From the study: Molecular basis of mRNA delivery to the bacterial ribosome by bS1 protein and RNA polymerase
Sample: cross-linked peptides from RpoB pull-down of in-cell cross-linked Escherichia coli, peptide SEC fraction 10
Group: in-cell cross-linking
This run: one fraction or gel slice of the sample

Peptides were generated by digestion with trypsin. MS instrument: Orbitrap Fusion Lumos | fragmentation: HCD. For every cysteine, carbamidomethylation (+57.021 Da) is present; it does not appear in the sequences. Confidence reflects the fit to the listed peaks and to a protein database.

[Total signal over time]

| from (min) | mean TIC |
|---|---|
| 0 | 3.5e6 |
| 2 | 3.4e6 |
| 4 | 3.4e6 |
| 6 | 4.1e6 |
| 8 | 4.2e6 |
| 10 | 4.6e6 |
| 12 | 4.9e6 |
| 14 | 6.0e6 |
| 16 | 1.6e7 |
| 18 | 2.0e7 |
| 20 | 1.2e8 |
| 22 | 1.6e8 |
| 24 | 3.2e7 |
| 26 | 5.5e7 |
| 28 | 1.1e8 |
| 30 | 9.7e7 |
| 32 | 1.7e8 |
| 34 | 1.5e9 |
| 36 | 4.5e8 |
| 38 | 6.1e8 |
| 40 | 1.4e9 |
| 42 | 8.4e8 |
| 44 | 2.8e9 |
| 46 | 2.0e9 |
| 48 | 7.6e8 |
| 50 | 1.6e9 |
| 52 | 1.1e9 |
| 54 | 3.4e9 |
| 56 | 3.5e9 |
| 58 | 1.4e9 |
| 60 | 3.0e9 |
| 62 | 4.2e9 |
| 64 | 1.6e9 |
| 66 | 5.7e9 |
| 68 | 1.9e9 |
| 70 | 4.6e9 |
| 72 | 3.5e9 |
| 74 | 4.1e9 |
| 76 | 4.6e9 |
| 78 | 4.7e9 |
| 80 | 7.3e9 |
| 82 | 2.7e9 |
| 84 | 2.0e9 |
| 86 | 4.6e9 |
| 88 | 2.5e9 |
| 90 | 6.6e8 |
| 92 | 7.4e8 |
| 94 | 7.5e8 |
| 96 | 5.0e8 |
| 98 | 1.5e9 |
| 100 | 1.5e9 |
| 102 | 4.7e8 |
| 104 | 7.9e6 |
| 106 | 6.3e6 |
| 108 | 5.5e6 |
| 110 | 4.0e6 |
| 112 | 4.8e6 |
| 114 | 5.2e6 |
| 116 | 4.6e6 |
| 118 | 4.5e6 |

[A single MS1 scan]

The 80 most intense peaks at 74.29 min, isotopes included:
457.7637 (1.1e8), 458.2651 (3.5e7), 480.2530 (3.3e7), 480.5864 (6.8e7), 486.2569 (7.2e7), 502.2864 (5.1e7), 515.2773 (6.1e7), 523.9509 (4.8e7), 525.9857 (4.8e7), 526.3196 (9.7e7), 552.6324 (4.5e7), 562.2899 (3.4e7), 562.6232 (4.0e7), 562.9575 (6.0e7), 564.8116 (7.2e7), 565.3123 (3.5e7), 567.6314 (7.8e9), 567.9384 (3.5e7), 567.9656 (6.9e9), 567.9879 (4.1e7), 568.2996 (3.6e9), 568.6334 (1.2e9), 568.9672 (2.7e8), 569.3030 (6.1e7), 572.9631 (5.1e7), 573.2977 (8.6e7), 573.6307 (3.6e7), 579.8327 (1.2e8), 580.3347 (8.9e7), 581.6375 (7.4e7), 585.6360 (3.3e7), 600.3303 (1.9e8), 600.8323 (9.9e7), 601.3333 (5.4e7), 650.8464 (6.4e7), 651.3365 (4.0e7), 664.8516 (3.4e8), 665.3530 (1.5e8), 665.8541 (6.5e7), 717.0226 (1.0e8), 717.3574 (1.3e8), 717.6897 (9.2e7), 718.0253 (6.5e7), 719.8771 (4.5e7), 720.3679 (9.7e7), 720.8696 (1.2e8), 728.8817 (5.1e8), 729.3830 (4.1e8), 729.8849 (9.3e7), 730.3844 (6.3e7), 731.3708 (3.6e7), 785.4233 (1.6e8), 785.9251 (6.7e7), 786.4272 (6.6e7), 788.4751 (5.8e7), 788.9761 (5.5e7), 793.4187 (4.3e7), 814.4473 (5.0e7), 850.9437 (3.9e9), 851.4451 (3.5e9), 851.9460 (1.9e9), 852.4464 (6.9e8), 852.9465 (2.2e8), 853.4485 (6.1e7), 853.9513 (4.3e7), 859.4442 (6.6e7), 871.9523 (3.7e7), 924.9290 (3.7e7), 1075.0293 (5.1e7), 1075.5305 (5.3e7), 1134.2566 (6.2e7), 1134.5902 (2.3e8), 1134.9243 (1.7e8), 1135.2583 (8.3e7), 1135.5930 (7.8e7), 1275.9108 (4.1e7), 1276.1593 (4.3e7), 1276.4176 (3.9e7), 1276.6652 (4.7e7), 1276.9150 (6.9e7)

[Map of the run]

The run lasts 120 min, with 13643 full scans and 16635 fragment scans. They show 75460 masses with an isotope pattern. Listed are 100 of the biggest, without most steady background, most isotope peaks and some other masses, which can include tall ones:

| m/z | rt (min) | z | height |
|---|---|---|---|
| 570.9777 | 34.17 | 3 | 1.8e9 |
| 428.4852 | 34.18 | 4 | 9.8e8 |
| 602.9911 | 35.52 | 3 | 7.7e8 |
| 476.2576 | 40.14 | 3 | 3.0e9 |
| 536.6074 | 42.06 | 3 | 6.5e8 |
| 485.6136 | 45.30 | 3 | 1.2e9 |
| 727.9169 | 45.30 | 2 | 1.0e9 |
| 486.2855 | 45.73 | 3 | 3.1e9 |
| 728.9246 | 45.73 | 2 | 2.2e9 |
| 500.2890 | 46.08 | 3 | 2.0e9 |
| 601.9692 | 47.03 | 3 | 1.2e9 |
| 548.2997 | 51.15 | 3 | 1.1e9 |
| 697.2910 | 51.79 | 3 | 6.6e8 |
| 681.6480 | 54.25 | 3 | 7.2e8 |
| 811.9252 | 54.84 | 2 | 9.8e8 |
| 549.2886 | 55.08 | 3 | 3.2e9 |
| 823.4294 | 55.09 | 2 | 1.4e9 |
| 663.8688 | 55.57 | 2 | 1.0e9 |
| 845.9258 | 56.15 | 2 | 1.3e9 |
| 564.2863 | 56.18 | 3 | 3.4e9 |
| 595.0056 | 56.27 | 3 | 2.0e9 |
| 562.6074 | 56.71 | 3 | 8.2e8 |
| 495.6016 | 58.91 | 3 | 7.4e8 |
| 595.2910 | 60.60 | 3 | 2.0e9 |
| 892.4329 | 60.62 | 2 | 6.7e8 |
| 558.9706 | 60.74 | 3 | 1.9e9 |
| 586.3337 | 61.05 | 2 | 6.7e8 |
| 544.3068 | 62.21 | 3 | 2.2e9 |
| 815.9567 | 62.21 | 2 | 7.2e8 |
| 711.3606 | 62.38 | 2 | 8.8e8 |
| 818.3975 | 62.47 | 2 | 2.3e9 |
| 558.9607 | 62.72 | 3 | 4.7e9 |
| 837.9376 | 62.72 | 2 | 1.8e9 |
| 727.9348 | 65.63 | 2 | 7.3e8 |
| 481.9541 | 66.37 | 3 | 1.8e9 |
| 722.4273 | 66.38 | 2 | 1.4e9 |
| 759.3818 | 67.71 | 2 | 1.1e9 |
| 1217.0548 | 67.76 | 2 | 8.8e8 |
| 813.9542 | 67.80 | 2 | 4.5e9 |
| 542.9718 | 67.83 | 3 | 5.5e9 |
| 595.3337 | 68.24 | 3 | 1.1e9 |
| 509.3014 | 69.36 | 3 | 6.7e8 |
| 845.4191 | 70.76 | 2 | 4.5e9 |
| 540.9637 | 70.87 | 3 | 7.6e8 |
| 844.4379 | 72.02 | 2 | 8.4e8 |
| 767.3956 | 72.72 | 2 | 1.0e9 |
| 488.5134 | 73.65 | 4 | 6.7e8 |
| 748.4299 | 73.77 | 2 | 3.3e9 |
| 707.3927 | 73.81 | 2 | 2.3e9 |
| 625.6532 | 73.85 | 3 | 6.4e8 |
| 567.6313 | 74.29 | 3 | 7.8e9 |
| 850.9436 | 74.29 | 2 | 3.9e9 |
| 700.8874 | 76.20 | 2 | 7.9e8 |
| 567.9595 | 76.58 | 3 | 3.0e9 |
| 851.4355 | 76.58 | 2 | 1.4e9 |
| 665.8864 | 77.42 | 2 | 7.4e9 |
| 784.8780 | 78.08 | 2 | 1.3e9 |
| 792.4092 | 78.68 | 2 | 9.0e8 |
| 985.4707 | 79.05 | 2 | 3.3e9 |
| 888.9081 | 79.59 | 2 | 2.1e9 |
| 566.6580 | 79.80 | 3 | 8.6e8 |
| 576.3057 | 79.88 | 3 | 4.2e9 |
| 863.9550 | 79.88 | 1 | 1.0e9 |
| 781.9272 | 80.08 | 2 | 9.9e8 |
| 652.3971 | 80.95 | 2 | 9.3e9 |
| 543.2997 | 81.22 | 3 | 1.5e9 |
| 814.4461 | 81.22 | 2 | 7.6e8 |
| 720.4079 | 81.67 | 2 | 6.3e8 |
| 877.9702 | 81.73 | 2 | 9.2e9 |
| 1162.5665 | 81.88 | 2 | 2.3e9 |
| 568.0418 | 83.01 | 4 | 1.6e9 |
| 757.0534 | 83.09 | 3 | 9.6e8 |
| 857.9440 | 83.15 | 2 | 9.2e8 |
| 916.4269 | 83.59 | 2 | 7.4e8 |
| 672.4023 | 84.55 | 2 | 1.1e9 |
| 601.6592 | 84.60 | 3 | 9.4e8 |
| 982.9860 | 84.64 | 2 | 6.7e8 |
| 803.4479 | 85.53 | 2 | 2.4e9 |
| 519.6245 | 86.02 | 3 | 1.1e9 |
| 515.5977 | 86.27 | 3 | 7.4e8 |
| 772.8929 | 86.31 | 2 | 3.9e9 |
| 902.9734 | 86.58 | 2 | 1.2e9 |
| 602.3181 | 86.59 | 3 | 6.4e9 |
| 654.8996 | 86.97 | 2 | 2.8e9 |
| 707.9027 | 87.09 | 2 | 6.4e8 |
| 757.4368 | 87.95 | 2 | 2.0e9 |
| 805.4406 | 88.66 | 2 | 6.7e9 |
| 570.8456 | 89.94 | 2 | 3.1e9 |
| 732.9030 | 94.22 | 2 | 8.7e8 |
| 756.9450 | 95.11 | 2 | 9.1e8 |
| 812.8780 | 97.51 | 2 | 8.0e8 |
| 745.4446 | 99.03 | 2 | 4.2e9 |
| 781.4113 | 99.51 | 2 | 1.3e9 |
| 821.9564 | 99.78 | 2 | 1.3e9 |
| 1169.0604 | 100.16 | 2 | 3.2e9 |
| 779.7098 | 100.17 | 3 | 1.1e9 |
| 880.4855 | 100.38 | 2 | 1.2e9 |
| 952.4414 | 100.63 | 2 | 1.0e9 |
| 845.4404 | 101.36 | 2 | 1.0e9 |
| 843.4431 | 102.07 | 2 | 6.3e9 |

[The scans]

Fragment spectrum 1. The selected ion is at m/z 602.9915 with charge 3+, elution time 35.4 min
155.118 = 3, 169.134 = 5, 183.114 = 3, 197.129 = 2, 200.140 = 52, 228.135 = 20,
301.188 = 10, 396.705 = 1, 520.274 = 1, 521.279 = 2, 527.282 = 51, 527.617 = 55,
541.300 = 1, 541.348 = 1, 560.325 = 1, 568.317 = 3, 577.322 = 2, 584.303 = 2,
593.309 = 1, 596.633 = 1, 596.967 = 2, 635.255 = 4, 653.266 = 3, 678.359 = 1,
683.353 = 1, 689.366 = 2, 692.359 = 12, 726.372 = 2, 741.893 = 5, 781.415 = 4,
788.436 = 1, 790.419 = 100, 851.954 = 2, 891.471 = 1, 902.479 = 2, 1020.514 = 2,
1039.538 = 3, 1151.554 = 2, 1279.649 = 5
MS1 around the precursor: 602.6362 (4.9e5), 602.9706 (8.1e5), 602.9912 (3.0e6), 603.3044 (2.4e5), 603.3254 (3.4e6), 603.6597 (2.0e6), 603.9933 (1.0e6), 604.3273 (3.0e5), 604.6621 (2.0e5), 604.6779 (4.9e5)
Peak annotations:
301.188 → y(3) +PGK
560.325 → y(5) +MK
689.366 → y(6) +E
788.436 → y(7) +V
902.479 → y(8) +N
1039.538 → y(9) +H
520.274 → y(9)^2+
692.359 → y(13)^2+
741.893 → y(14)^2+ +V
790.419 → y(15)^2+ +P
527.282 → y(15)^3+
228.135 → b(2) +NI
568.317 → b(6)
683.353 → y(13)-H2O^2+
781.415 → y(15)-H2O^2+
200.140 → a(2)
169.134 → int PV-CO
197.129 → int PV
541.300 → int PVGSTV
527.617 → y(15)^3+ M+1
Potential peptides:
#1 NIPVGSTVHNVEMKPGK: 99%

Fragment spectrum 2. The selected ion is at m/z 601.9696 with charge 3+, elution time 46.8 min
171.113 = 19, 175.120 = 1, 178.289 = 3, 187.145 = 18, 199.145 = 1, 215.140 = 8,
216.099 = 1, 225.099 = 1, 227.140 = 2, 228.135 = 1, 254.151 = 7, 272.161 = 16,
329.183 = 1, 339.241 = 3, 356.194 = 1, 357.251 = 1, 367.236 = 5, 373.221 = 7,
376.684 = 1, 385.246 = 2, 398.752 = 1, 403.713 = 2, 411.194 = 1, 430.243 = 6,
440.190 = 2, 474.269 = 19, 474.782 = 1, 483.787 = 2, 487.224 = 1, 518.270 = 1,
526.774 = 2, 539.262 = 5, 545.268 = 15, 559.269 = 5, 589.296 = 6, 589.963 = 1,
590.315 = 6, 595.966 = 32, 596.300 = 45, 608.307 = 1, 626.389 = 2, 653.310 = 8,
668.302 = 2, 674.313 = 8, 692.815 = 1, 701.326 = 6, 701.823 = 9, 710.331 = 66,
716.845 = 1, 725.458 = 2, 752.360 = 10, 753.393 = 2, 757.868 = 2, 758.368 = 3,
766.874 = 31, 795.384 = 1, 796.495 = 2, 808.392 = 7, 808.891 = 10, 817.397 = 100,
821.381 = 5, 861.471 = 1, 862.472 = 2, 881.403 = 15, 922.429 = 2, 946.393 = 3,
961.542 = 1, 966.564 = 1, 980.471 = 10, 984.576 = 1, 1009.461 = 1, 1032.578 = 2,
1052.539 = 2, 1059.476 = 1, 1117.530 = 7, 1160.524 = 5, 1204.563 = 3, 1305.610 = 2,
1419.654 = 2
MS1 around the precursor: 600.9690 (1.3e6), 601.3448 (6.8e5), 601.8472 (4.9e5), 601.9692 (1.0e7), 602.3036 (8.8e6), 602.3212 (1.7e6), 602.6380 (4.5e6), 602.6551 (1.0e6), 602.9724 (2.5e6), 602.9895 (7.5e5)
Peak annotations:
175.120 → y(1) +R
373.221 → y(3) +PT
474.269 → y(4) +T
589.296 → y(5) +D
752.360 → y(6) +Y
376.684 → y(6)^2+
881.403 → y(7) +E
980.471 → y(8) +V
1117.530 → y(9) +H
559.269 → y(9)^2+
1204.563 → y(10) +S
1305.610 → y(11) +T
653.310 → y(11)^2+
1419.654 → y(12) +N
710.331 → y(12)^2+
766.874 → y(13)^2+ +I
817.397 → y(14)^2+ +T
545.268 → y(14)^3+
171.113 → b(2) +GI
272.161 → b(3) +T
385.246 → b(4) +I
1052.539 → b(10)
526.774 → b(10)^2+
608.307 → b(11)^2+ +Y
356.194 → y(3)-NH3
701.326 → y(12)-H2O^2+
701.823 → y(12)-NH3^2+
757.868 → y(13)-H2O^2+
808.392 → y(14)-H2O^2+
808.891 → y(14)-NH3^2+
254.151 → b(3)-H2O
367.236 → b(4)-H2O
403.713 → b(8)-H2O^2+
357.251 → a(4)
595.966 → parent-H2O^3+
187.145 → int IT-CO
215.140 → int IT
216.099 → int NT
225.099 → int SH
228.135 → int IN
329.183 → int TIN
440.190 → int NTSH
596.300 → parent-H2O^3+ M+1
758.368 → y(13)-H2O^2+ M+1
Potential peptides:
#1 GITINTSHVEYDTPTR: 99%
Likely interfering peptide: LVKGEVVASTFDEPASR (3+, m/z 602.32): y(4) 430.243, b(6) 626.389, y(6) 674.313, b(7) 725.458, b(8) 796.495, y(7) 821.381, y(8) 922.429, b(10) 984.576, y(9) 1009.461

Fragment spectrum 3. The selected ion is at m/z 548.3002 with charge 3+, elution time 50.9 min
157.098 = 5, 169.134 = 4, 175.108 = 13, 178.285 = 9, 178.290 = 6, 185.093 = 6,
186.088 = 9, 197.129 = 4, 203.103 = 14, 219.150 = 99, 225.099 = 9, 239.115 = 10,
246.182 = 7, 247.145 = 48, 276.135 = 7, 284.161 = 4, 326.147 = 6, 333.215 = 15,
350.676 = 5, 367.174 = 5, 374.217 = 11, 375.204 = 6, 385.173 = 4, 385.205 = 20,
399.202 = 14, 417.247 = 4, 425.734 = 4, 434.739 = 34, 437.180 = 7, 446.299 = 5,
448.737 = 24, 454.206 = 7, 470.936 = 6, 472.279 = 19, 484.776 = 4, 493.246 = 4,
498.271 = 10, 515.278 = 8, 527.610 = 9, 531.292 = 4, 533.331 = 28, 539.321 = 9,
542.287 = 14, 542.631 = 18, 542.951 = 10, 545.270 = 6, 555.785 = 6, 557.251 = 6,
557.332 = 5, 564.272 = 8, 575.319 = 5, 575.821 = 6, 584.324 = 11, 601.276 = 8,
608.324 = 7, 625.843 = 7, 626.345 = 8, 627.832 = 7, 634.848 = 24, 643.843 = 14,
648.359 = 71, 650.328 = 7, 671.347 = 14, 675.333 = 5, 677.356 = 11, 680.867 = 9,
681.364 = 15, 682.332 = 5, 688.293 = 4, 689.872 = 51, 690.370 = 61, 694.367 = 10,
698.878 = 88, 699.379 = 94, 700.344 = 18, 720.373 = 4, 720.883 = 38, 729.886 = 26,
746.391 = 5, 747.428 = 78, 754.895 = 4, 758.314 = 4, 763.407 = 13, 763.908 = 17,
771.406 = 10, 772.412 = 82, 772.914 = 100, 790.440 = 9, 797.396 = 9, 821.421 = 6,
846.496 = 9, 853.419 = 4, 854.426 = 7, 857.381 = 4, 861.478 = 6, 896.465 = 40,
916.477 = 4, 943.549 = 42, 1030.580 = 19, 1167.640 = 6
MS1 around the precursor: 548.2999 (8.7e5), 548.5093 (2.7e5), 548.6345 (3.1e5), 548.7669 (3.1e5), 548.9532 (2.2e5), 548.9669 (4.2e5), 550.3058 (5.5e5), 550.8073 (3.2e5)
Peak annotations:
246.182 → y(2) +VK
333.215 → y(3) +S
446.299 → y(4) +I
533.331 → y(5) +S
648.359 → y(6) +D
747.428 → y(7) +V
374.217 → y(7)^2+
846.496 → y(8) +V
943.549 → y(9) +P
472.279 → y(9)^2+
1030.580 → y(10) +S
1167.640 → y(11) +H
584.324 → y(11)^2+
634.848 → y(12)^2+ +T
698.878 → y(13)^2+ +Q
772.412 → y(14)^2+ +F
515.278 → y(14)^3+
247.145 → b(2) +VF
375.204 → b(3) +Q
700.344 → b(6) +THS
350.676 → b(6)^2+
797.396 → b(7) +P
399.202 → b(7)^2+
896.465 → b(8) +V
448.737 → b(8)^2+
498.271 → b(9)^2+ +V
555.785 → b(10)^2+ +D
575.319 → y(11)-H2O^2+
625.843 → y(12)-H2O^2+
689.872 → y(13)-H2O^2+
690.370 → y(13)-NH3^2+
763.407 → y(14)-H2O^2+
682.332 → b(6)-H2O
219.150 → a(2)
157.098 → int SP-CO
169.134 → int PV-CO
185.093 → int SP
197.129 → int PV
225.099 → int HS
239.115 → int TH
276.135 → int FQ
284.161 → int SPV
326.147 → int THS
367.174 → int QTH
454.206 → int QTHS
575.821 → y(11)-H2O^2+ M+1
626.345 → y(12)-H2O^2+ M+1
699.379 → y(13)^2+ M+1
763.908 → y(14)-H2O^2+ M+1
772.914 → y(14)^2+ M+1
Potential peptides:
#1 VFQTHSPVVDSISVK: 99%

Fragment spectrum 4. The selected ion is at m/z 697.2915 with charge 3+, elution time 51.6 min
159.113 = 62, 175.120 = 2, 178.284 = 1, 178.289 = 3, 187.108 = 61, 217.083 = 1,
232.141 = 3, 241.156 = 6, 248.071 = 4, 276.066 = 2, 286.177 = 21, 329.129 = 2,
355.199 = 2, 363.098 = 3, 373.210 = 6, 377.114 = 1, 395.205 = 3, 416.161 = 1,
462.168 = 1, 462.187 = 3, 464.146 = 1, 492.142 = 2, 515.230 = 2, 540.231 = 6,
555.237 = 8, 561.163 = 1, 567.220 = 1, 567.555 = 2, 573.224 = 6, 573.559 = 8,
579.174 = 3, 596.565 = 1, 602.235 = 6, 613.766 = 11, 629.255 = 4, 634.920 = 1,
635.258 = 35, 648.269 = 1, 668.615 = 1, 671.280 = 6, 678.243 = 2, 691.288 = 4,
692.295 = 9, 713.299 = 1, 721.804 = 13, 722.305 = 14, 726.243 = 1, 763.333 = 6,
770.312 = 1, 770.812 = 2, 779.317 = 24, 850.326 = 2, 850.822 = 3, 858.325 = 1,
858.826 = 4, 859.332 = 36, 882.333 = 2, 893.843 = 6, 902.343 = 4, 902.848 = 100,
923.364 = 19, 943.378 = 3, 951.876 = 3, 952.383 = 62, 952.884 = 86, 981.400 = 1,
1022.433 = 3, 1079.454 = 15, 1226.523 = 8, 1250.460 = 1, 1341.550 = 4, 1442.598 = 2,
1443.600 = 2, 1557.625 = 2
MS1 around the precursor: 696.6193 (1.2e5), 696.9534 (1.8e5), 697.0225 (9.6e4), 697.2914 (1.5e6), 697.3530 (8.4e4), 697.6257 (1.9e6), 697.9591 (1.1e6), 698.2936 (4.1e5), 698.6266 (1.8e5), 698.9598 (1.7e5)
Peak annotations:
175.120 → y(1) +R
232.141 → y(2) +G
395.205 → y(3) +Y
555.237 → y(4) +C
692.295 → y(5) +H
763.333 → y(6) +A
923.364 → y(7) +C
462.187 → y(7)^2+
1022.433 → y(8) +V
1079.454 → y(9) +G
540.231 → y(9)^2+
1226.523 → y(10) +F
613.766 → y(10)^2+
1341.550 → y(11) +D
671.280 → y(11)^2+
1442.598 → y(12) +T
721.804 → y(12)^2+
1557.625 → y(13) +D
779.317 → y(13)^2+
859.332 → y(14)^2+ +C
902.848 → y(15)^2+ +S
602.235 → y(15)^3+
952.383 → y(16)^2+ +V
635.258 → y(16)^3+
187.108 → b(2) +SV
286.177 → b(3) +V
373.210 → b(4) +S
648.269 → b(6) +CD
770.312 → y(13)-H2O^2+
850.326 → y(14)-H2O^2+
850.822 → y(14)-NH3^2+
893.843 → y(15)-H2O^2+
943.378 → y(16)-H2O^2+
355.199 → b(4)-H2O
515.230 → b(5)-H2O
159.113 → a(2)
691.288 → parent-H2O^3+
217.083 → int DT
248.071 → int SC
276.066 → int CD
363.098 → int SCD
377.114 → int CDT
462.168 → int VSCD
464.146 → int SCDT
492.142 → int CDTD
722.305 → y(12)^2+ M+1
770.812 → y(13)-H2O^2+ M+1
952.884 → y(16)^2+ M+1
1443.600 → y(12) M+1
Potential peptides:
#1 SVVSCDTDFGVCAHCYGR: 99%

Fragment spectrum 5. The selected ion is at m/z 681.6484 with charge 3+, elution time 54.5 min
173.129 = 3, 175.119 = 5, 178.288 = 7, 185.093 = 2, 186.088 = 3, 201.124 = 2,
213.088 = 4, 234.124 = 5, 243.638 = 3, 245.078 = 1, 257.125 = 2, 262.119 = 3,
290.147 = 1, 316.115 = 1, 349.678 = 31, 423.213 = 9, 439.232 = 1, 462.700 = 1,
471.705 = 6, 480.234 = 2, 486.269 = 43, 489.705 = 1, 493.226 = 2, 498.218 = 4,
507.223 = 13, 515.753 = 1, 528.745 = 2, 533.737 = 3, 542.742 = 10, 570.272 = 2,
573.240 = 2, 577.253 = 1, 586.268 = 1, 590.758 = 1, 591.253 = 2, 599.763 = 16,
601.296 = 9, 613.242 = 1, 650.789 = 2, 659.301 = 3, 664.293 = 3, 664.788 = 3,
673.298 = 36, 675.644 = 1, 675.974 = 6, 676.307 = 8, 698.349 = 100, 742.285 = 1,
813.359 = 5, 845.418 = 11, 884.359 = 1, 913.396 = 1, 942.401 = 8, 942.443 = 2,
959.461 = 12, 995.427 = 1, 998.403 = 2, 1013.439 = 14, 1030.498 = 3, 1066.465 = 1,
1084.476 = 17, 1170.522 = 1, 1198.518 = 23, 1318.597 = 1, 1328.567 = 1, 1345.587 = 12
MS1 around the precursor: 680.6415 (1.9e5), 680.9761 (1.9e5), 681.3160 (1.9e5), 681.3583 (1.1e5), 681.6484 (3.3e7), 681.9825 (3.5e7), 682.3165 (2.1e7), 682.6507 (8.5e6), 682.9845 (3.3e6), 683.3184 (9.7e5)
Peak annotations:
175.119 → y(1) +R
290.147 → y(2) +D
486.269 → y(4) +PV
243.638 → y(4)^2+
601.296 → y(5) +D
698.349 → y(6) +P
349.678 → y(6)^2+
845.418 → y(7) +F
423.213 → y(7)^2+
959.461 → y(8) +N
480.234 → y(8)^2+
1030.498 → y(9) +A
515.753 → y(9)^2+
201.124 → b(2) +TV
439.232 → b(4) +TH
570.272 → b(5) +M
813.359 → b(7) +QD
942.401 → b(8) +E
471.705 → b(8)^2+
1013.439 → b(9) +A
507.223 → b(9)^2+
1084.476 → b(10) +A
542.742 → b(10)^2+
1198.518 → b(11) +N
599.763 → b(11)^2+
1345.587 → b(12) +F
673.298 → b(12)^2+
942.443 → y(8)-NH3
913.396 → y(16)-NH3^2+
462.700 → b(8)-H2O^2+
995.427 → b(9)-H2O
498.218 → b(9)-H2O^2+
1066.465 → b(10)-H2O
533.737 → b(10)-H2O^2+
590.758 → b(11)-H2O^2+
591.253 → b(11)-NH3^2+
1328.567 → b(12)-NH3
664.293 → b(12)-H2O^2+
664.788 → b(12)-NH3^2+
173.129 → a(2)
1170.522 → a(11)
675.644 → parent-H2O^3+
675.974 → parent-NH3^3+
185.093 → int PD-CO
186.088 → int AN
213.088 → int PD
234.124 → int NF-CO
245.078 → int DE
257.125 → int AAN
262.119 → int NF
316.115 → int DEA
676.307 → parent-NH3^3+ M+1
Potential peptides:
#1 TVTHMQDEAANFPDPVDR: 98%

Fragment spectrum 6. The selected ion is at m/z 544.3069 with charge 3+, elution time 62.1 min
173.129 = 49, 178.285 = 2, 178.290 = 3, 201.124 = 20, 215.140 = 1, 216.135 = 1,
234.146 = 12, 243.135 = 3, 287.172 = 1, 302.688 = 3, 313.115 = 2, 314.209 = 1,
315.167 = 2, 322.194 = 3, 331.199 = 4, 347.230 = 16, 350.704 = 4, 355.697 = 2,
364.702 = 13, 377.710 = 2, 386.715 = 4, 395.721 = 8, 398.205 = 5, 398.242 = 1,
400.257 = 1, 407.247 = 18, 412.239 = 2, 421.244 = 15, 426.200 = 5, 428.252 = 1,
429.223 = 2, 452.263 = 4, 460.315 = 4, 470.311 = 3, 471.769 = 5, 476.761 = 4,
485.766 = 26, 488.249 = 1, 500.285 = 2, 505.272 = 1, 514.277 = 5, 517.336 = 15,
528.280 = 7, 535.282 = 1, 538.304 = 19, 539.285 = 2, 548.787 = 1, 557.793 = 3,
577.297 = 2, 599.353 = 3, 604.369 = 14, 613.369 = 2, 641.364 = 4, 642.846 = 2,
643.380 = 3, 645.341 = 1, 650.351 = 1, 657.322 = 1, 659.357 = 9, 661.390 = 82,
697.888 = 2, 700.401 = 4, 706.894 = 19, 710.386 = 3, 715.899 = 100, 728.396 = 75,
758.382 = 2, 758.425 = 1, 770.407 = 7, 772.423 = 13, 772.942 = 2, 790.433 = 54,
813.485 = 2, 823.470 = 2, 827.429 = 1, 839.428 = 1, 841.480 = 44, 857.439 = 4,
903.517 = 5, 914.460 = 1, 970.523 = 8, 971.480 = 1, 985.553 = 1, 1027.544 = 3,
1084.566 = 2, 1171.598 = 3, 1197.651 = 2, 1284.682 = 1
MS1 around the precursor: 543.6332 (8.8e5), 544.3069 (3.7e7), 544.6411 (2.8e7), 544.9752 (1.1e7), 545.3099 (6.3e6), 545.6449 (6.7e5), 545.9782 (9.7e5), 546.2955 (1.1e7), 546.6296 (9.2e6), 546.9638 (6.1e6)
Peak annotations:
234.146 → y(2) +SK
347.230 → y(3) +L
460.315 → y(4) +I
517.336 → y(5) +G
604.369 → y(6) +S
302.688 → y(6)^2+
661.390 → y(7) +G
331.199 → y(7)^2+
790.433 → y(8) +E
395.721 → y(8)^2+
903.517 → y(9) +I
452.263 → y(9)^2+
659.357 → y(12)^2+ +REE
715.899 → y(13)^2+ +L
201.124 → b(2) +SL
314.209 → b(3) +L
470.311 → b(4) +R
599.353 → b(5) +E
728.396 → b(6) +E
364.702 → b(6)^2+
841.480 → b(7) +I
421.244 → b(7)^2+
970.523 → b(8) +E
485.766 → b(8)^2+
1027.544 → b(9) +G
514.277 → b(9)^2+
557.793 → b(10)^2+ +S
1171.598 → b(11) +G
1284.682 → b(12) +I
642.846 → b(12)^2+
216.135 → y(2)-H2O
643.380 → y(7)-H2O
322.194 → y(7)-H2O^2+
386.715 → y(8)-H2O^2+
650.351 → y(12)-H2O^2+
706.894 → y(13)-H2O^2+
710.386 → b(6)-H2O
355.697 → b(6)-H2O^2+
823.470 → b(7)-H2O
412.239 → b(7)-H2O^2+
476.761 → b(8)-H2O^2+
505.272 → b(9)-H2O^2+
548.787 → b(10)-H2O^2+
577.297 → b(11)-H2O^2+
173.129 → a(2)
700.401 → a(6)
813.485 → a(7)
538.304 → parent-H2O^3+
215.140 → int EI-CO
243.135 → int EI
315.167 → int GSGI
528.280 → int LREE
Potential peptides:
#1 SLLREEIEGSGILSK: 99%

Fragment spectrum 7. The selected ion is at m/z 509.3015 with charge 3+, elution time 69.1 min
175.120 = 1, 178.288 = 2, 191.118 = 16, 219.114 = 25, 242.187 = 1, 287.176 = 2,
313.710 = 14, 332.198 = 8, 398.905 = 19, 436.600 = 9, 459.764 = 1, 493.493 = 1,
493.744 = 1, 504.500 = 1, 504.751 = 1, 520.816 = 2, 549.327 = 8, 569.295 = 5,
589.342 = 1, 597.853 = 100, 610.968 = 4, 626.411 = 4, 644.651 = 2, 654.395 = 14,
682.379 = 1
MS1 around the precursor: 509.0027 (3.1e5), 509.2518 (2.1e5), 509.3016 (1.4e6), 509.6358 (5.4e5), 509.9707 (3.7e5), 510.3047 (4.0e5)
Peak annotations:
175.120 → y(1) +R
626.411 → y(5)
313.710 → y(5)^2+
520.816 → y(9)^2+
549.327 → y(10)^2+ +G
597.853 → y(11)^2+ +P
398.905 → y(11)^3+
654.395 → y(12)^2+ +L
436.600 → y(12)^3+
219.114 → b(2) +AF
332.198 → b(3) +L
589.342 → y(11)-NH3^2+
191.118 → a(2)
569.295 → int PGSLVD
Potential peptides:
#1 AFLPGSLVDVRPVR: 90%

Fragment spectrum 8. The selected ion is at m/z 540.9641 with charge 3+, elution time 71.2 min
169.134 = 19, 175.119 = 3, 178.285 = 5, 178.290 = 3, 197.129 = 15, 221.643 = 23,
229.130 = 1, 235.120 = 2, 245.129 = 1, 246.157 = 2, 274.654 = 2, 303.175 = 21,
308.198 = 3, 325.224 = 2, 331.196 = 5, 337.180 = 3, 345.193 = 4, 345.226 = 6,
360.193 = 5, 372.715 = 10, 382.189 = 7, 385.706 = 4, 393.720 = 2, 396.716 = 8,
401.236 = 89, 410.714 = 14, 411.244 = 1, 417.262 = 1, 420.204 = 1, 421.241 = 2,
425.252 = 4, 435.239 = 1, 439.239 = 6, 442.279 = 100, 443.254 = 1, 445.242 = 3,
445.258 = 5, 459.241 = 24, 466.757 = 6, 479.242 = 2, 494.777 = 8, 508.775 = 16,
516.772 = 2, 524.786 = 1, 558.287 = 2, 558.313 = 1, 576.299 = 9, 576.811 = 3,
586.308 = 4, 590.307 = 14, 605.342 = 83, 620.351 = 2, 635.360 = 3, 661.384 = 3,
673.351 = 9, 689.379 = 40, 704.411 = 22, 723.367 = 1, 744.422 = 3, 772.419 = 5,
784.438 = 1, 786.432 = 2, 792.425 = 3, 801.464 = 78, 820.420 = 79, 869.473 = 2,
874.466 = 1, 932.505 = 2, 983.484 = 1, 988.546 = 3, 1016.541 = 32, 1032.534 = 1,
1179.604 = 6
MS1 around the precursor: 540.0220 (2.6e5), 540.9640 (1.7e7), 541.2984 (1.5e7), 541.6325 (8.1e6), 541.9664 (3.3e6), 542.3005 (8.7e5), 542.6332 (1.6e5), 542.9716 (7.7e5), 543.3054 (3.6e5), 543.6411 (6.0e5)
Peak annotations:
175.119 → y(1) +R
246.157 → y(2) +A
345.226 → y(3) +V
442.279 → y(4) +P
221.643 → y(4)^2+
605.342 → y(5) +Y
303.175 → y(5)^2+
704.411 → y(6) +V
801.464 → y(7) +P
401.236 → y(7)^2+
932.505 → y(8) +M
466.757 → y(8)^2+
620.351 → y(11)^2+ +PPL
245.129 → b(2) +FP
382.189 → b(3) +H
479.242 → b(4) +P
576.299 → b(5) +P
689.379 → b(6) +L
345.193 → b(6)^2+
820.420 → b(7) +M
410.714 → b(7)^2+
459.241 → b(8)^2+ +P
1016.541 → b(9) +V
508.775 → b(9)^2+
1179.604 → b(10) +Y
590.307 → b(10)^2+
229.130 → y(2)-NH3
425.252 → y(4)-NH3
784.438 → y(7)-NH3
558.287 → b(5)-H2O
661.384 → a(6)
792.425 → a(7)
988.546 → a(9)
169.134 → int PV-CO
197.129 → int PV
235.120 → int PH
308.198 → int PPL
360.193 → int PVY
439.239 → int PPLM
445.258 → int HPPL
635.360 → int PPLMPV
673.351 → int PHPPLM
Potential peptides:
#1 FPHPPLMPVYPVAR: 99%

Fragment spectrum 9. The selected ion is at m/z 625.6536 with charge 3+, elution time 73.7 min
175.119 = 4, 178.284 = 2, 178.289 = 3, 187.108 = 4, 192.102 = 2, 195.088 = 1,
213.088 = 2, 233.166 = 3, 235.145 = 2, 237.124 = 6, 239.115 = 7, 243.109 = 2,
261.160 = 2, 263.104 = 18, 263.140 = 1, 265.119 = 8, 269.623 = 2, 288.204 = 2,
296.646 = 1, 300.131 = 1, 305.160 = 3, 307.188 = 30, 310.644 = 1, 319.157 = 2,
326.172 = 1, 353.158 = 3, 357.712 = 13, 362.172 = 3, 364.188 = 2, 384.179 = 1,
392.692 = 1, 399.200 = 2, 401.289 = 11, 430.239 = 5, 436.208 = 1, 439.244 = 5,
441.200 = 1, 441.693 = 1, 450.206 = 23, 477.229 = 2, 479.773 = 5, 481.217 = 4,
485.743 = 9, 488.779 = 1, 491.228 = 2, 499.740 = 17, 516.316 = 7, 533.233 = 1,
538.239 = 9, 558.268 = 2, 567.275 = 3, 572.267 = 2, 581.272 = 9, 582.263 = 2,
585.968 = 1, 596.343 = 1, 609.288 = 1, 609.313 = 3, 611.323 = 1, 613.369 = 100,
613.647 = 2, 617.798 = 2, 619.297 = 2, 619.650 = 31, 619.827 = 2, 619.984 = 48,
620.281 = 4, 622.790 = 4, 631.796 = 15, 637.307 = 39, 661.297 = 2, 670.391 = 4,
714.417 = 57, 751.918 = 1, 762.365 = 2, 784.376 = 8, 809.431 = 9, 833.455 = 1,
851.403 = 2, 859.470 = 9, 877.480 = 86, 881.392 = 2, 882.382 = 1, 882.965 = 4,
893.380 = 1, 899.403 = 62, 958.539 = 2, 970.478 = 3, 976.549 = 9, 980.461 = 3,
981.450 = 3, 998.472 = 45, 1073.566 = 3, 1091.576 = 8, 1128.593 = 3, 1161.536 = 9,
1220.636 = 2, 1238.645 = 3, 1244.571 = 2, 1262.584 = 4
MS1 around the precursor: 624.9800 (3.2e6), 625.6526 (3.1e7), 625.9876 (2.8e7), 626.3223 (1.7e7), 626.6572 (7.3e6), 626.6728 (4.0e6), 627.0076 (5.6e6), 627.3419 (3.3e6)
Peak annotations:
175.119 → y(1) +R
288.204 → y(2) +L
401.289 → y(3) +I
516.316 → y(4) +D
613.369 → y(5) +P
307.188 → y(5)^2+
714.417 → y(6) +T
357.712 → y(6)^2+
877.480 → y(7) +Y
439.244 → y(7)^2+
976.549 → y(8) +V
488.779 → y(8)^2+
1091.576 → y(9) +D
1238.645 → y(10) +F
619.827 → y(10)^2+
239.115 → b(2) +TH
353.158 → b(3) +N
481.217 → b(4) +Q
538.239 → b(5) +G
269.623 → b(5)^2+
637.307 → b(6) +V
319.157 → b(6)^2+
784.376 → b(7) +F
392.692 → b(7)^2+
899.403 → b(8) +D
450.206 → b(8)^2+
998.472 → b(9) +V
499.740 → b(9)^2+
1161.536 → b(10) +Y
581.272 → b(10)^2+
1262.584 → b(11) +T
631.796 → b(11)^2+
596.343 → y(5)-NH3
859.470 → y(7)-H2O
430.239 → y(7)-H2O^2+
958.539 → y(8)-H2O
479.773 → y(8)-H2O^2+
1073.566 → y(9)-H2O
1220.636 → y(10)-H2O
619.297 → b(6)-H2O
620.281 → b(6)-NH3
310.644 → b(6)-NH3^2+
384.179 → b(7)-NH3^2+
881.392 → b(8)-H2O
882.382 → b(8)-NH3
441.200 → b(8)-H2O^2+
441.693 → b(8)-NH3^2+
980.461 → b(9)-H2O
981.450 → b(9)-NH3
491.228 → b(9)-NH3^2+
572.267 → b(10)-H2O^2+
1244.571 → b(11)-H2O
622.790 → b(11)-H2O^2+
609.313 → a(6)
970.478 → a(9)
619.650 → parent-H2O^3+
619.984 → parent-NH3^3+
213.088 → int PD
235.145 → int VY-CO
237.124 → int YT-CO
243.109 → int NQ
263.104 → int FD
263.140 → int VY
265.119 → int YT
300.131 → int NQG
326.172 → int PDI
362.172 → int VFD
364.188 → int VYT
399.200 → int NQGV
Potential peptides:
#1 THNQGVFDVYTPDILR: 99%

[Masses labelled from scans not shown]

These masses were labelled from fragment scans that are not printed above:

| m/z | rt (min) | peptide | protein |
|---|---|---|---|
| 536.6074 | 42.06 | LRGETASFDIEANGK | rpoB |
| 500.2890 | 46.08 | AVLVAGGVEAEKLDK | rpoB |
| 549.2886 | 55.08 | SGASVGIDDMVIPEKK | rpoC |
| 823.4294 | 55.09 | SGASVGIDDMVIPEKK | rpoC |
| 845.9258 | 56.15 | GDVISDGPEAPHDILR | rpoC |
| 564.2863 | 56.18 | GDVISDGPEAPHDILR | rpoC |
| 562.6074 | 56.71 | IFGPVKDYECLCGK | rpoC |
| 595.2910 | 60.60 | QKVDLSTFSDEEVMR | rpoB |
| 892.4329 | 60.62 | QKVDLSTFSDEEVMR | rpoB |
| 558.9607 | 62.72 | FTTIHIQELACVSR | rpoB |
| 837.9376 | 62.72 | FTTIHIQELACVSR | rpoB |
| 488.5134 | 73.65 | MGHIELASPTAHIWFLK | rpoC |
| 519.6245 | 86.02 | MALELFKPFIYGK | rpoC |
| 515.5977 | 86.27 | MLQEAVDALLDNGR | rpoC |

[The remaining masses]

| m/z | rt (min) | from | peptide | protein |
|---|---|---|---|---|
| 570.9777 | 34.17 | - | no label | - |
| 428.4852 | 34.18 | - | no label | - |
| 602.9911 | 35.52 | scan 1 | NIPVGSTVHNVEMKPGK | rplB |
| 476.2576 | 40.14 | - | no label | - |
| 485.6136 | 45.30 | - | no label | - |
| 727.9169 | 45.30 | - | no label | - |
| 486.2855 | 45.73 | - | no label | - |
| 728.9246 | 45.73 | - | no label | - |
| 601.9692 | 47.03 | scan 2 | GITINTSHVEYDTPTR | tufA |
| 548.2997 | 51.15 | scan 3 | VFQTHSPVVDSISVK | rplS |
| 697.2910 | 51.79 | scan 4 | SVVSCDTDFGVCAHCYGR | rpoC |
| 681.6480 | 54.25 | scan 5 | TVTHMQDEAANFPDPVDR | dksA |
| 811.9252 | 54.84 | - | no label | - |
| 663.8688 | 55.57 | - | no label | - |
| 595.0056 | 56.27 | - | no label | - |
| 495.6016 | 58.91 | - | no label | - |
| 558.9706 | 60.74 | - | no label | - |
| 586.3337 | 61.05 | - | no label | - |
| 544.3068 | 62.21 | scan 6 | SLLREEIEGSGILSK | rpoB |
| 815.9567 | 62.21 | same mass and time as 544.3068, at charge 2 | SLLREEIEGSGILSK | rpoB |
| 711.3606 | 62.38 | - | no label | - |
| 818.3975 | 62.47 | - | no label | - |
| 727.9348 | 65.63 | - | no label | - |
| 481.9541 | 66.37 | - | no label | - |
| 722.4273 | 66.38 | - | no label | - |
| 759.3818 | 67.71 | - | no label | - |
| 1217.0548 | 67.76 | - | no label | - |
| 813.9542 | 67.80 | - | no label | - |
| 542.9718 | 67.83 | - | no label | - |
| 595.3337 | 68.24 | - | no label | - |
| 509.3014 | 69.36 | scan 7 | AFLPGSLVDVRPVR | rpsA |
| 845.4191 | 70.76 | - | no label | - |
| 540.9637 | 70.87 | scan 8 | FPHPPLMPVYPVAR | sspA |
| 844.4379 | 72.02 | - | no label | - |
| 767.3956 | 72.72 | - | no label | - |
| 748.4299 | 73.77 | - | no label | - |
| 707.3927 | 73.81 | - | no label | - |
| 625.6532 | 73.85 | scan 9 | THNQGVFDVYTPDILR | pflB |
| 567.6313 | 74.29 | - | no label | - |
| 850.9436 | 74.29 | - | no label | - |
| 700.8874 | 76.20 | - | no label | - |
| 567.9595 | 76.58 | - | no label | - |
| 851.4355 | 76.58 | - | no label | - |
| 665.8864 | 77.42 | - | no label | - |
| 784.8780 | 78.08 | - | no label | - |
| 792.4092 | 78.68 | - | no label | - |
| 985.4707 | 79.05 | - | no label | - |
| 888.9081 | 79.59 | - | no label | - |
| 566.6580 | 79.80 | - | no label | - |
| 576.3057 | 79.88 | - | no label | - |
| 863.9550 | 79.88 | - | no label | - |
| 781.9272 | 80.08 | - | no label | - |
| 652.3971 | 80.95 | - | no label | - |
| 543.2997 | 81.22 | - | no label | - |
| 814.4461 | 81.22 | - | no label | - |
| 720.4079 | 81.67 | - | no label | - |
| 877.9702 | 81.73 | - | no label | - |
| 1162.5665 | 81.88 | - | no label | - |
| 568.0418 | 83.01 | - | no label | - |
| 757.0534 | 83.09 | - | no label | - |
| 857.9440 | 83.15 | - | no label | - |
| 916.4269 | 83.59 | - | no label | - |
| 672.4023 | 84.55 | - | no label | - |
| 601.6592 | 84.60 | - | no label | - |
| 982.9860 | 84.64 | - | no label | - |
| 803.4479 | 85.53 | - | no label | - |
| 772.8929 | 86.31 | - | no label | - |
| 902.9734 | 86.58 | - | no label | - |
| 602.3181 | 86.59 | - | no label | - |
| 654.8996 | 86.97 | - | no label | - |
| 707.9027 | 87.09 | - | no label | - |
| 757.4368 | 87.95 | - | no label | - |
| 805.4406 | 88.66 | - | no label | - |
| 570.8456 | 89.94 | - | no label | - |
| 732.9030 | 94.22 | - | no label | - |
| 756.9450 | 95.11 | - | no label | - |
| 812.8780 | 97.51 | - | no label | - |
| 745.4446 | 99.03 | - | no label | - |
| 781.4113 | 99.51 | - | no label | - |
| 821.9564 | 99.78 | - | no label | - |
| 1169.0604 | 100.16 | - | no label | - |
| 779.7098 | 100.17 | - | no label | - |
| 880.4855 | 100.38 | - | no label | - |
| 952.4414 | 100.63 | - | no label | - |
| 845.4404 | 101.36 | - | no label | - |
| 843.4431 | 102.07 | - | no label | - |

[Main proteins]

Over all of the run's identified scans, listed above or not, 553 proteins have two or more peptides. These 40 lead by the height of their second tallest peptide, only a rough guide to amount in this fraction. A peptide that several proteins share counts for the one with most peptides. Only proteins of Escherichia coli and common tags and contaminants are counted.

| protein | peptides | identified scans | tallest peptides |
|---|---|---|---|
| DNA-directed RNA polymerase subunit beta' (rpoC, P0A8T8) | 77 | 394 | 5.7e9 3.4e9 3.2e9 |
| DNA-directed RNA polymerase subunit beta (rpoB, P0A8V4) | 79 | 367 | 4.7e9 2.2e9 2.0e9 |
| Formate acetyltransferase 1 (pflB, P09373) | 18 | 55 | 6.4e8 5.1e8 2.1e8 |
| Elongation factor Tu (tufA, P0A6N3) | 18 | 56 | 1.2e9 4.2e8 1.8e8 |
| Stringent starvation protein A (sspA, P0ACA5) | 15 | 48 | 7.6e8 3.8e8 1.3e7 |
| RNA polymerase-associated protein RapA (rapA, P60241) | 28 | 65 | 3.7e8 3.0e8 1.6e8 |
| Small ribosomal subunit protein uS7 (rpsG, P02359) | 13 | 16 | 5.5e8 2.3e8 2.1e8 |
| Large ribosomal subunit protein bL19 (rplS, P0A7K8) | 5 | 14 | 1.1e9 2.2e8 2.2e6 |
| Large ribosomal subunit protein uL2 (rplB, P60424) | 6 | 39 | 7.7e8 2.0e8 4.1e7 |
| RNA polymerase-binding transcription factor DksA (dksA, P0ABS3) | 6 | 46 | 7.2e8 1.8e8 9.2e7 |
| Tryptophanase (tnaA, Q8XB34) | 12 | 48 | 1.5e8 1.3e8 5.2e7 |
| RNA polymerase sigma factor RpoD (rpoD, P00579) | 10 | 35 | 1.5e8 1.3e8 5.5e6 |
| Transcription termination factor Rho (rho, P0AG32) | 9 | 15 | 2.0e8 1.3e8 6.4e7 |
| Small ribosomal subunit protein uS3 (rpsC, P0A7V5) | 4 | 13 | 2.0e8 1.3e8 4.3e6 |
| Large ribosomal subunit protein uL29 (rpmC, P0A7M8) | 3 | 16 | 4.2e8 1.1e8 5.7e6 |
| DNA-directed RNA polymerase subunit omega (rpoZ, P0A802) | 6 | 39 | 4.8e8 9.8e7 3.0e7 |
| Small ribosomal subunit protein uS10 (rpsJ, P0A7R7) | 3 | 7 | 1.8e8 9.5e7 6.4e7 |
| Enolase (eno, P0A6Q1) | 9 | 18 | 1.8e8 9.4e7 3.5e7 |
| Small ribosomal subunit protein bS1 (rpsA, P0AG69) | 20 | 40 | 6.7e8 9.1e7 3.9e7 |
| Glutamate decarboxylase beta (gadB, P69911) (or a close relative) | 12 | 25 | 9.6e7 8.5e7 4.9e7 |
| Large ribosomal subunit protein uL14 (rplN, P0ADY5) | 2 | 20 | 1.8e8 7.7e7 |
| Lysine--tRNA ligase, heat inducible (lysU, P0A8N6) | 7 | 18 | 8.8e7 7.4e7 1.2e7 |
| Large ribosomal subunit protein bL32 (rpmF, P0A7N5) | 3 | 10 | 2.1e8 5.9e7 7.1e5 |
| Alkyl hydroperoxide reductase C (ahpC, P0AE10) | 8 | 20 | 7.8e7 5.5e7 4.5e7 |
| Macrodomain Ori protein (maoP, P0ADN4) | 8 | 14 | 8.0e7 5.5e7 4.2e7 |
| Elongation factor G (fusA, P0A6N0) | 14 | 31 | 7.1e7 5.4e7 4.1e7 |
| D-tagatose-1,6-bisphosphate aldolase subunit GatY (gatY, P0C8J6) | 3 | 6 | 6.1e7 5.3e7 2.6e6 |
| DNA-directed RNA polymerase subunit alpha (rpoA, P0A7Z6) | 18 | 56 | 1.3e8 4.9e7 3.3e7 |
| Glutathione S-transferase class-mu 26 kDa isozyme (P08515, Schistosoma japonicum) | 15 | 120 | 7.1e8 4.4e7 2.7e7 |
| DNA gyrase subunit A (gyrA, P0AES4) | 10 | 17 | 1.5e8 4.4e7 2.1e7 |
| Large ribosomal subunit protein uL5 (rplE, P62401) | 7 | 38 | 3.4e8 4.3e7 3.6e7 |
| DNA protection during starvation protein (dps, P0ABT3) | 8 | 14 | 2.7e8 4.2e7 1.1e7 |
| Chaperone protein HtpG (htpG, P0A6Z5) | 15 | 21 | 1.3e8 4.1e7 4.0e7 |
| Pyruvate kinase II (pykA, P21599) | 6 | 13 | 1.4e8 4.1e7 3.3e6 |
| UPF0231 protein YacL (yacL, P0A8E6) | 4 | 24 | 4.8e7 4.0e7 1.2e7 |
| Chaperonin GroEL (groEL, P0A6F7) | 12 | 22 | 8.0e7 3.9e7 2.2e7 |
| Translation initiation factor IF-2 (infB, P0A706) | 19 | 38 | 1.1e8 3.8e7 2.9e7 |
| Trehalose-6-phosphate hydrolase (treC, P28904) | 6 | 15 | 5.6e7 3.8e7 9.0e6 |
| Beta sliding clamp (dnaN, P0A990) | 6 | 12 | 5.1e7 3.8e7 6.5e6 |
| Phosphoenolpyruvate-protein phosphotransferase (ptsI, P08839) | 7 | 9 | 1.7e8 3.8e7 2.2e7 |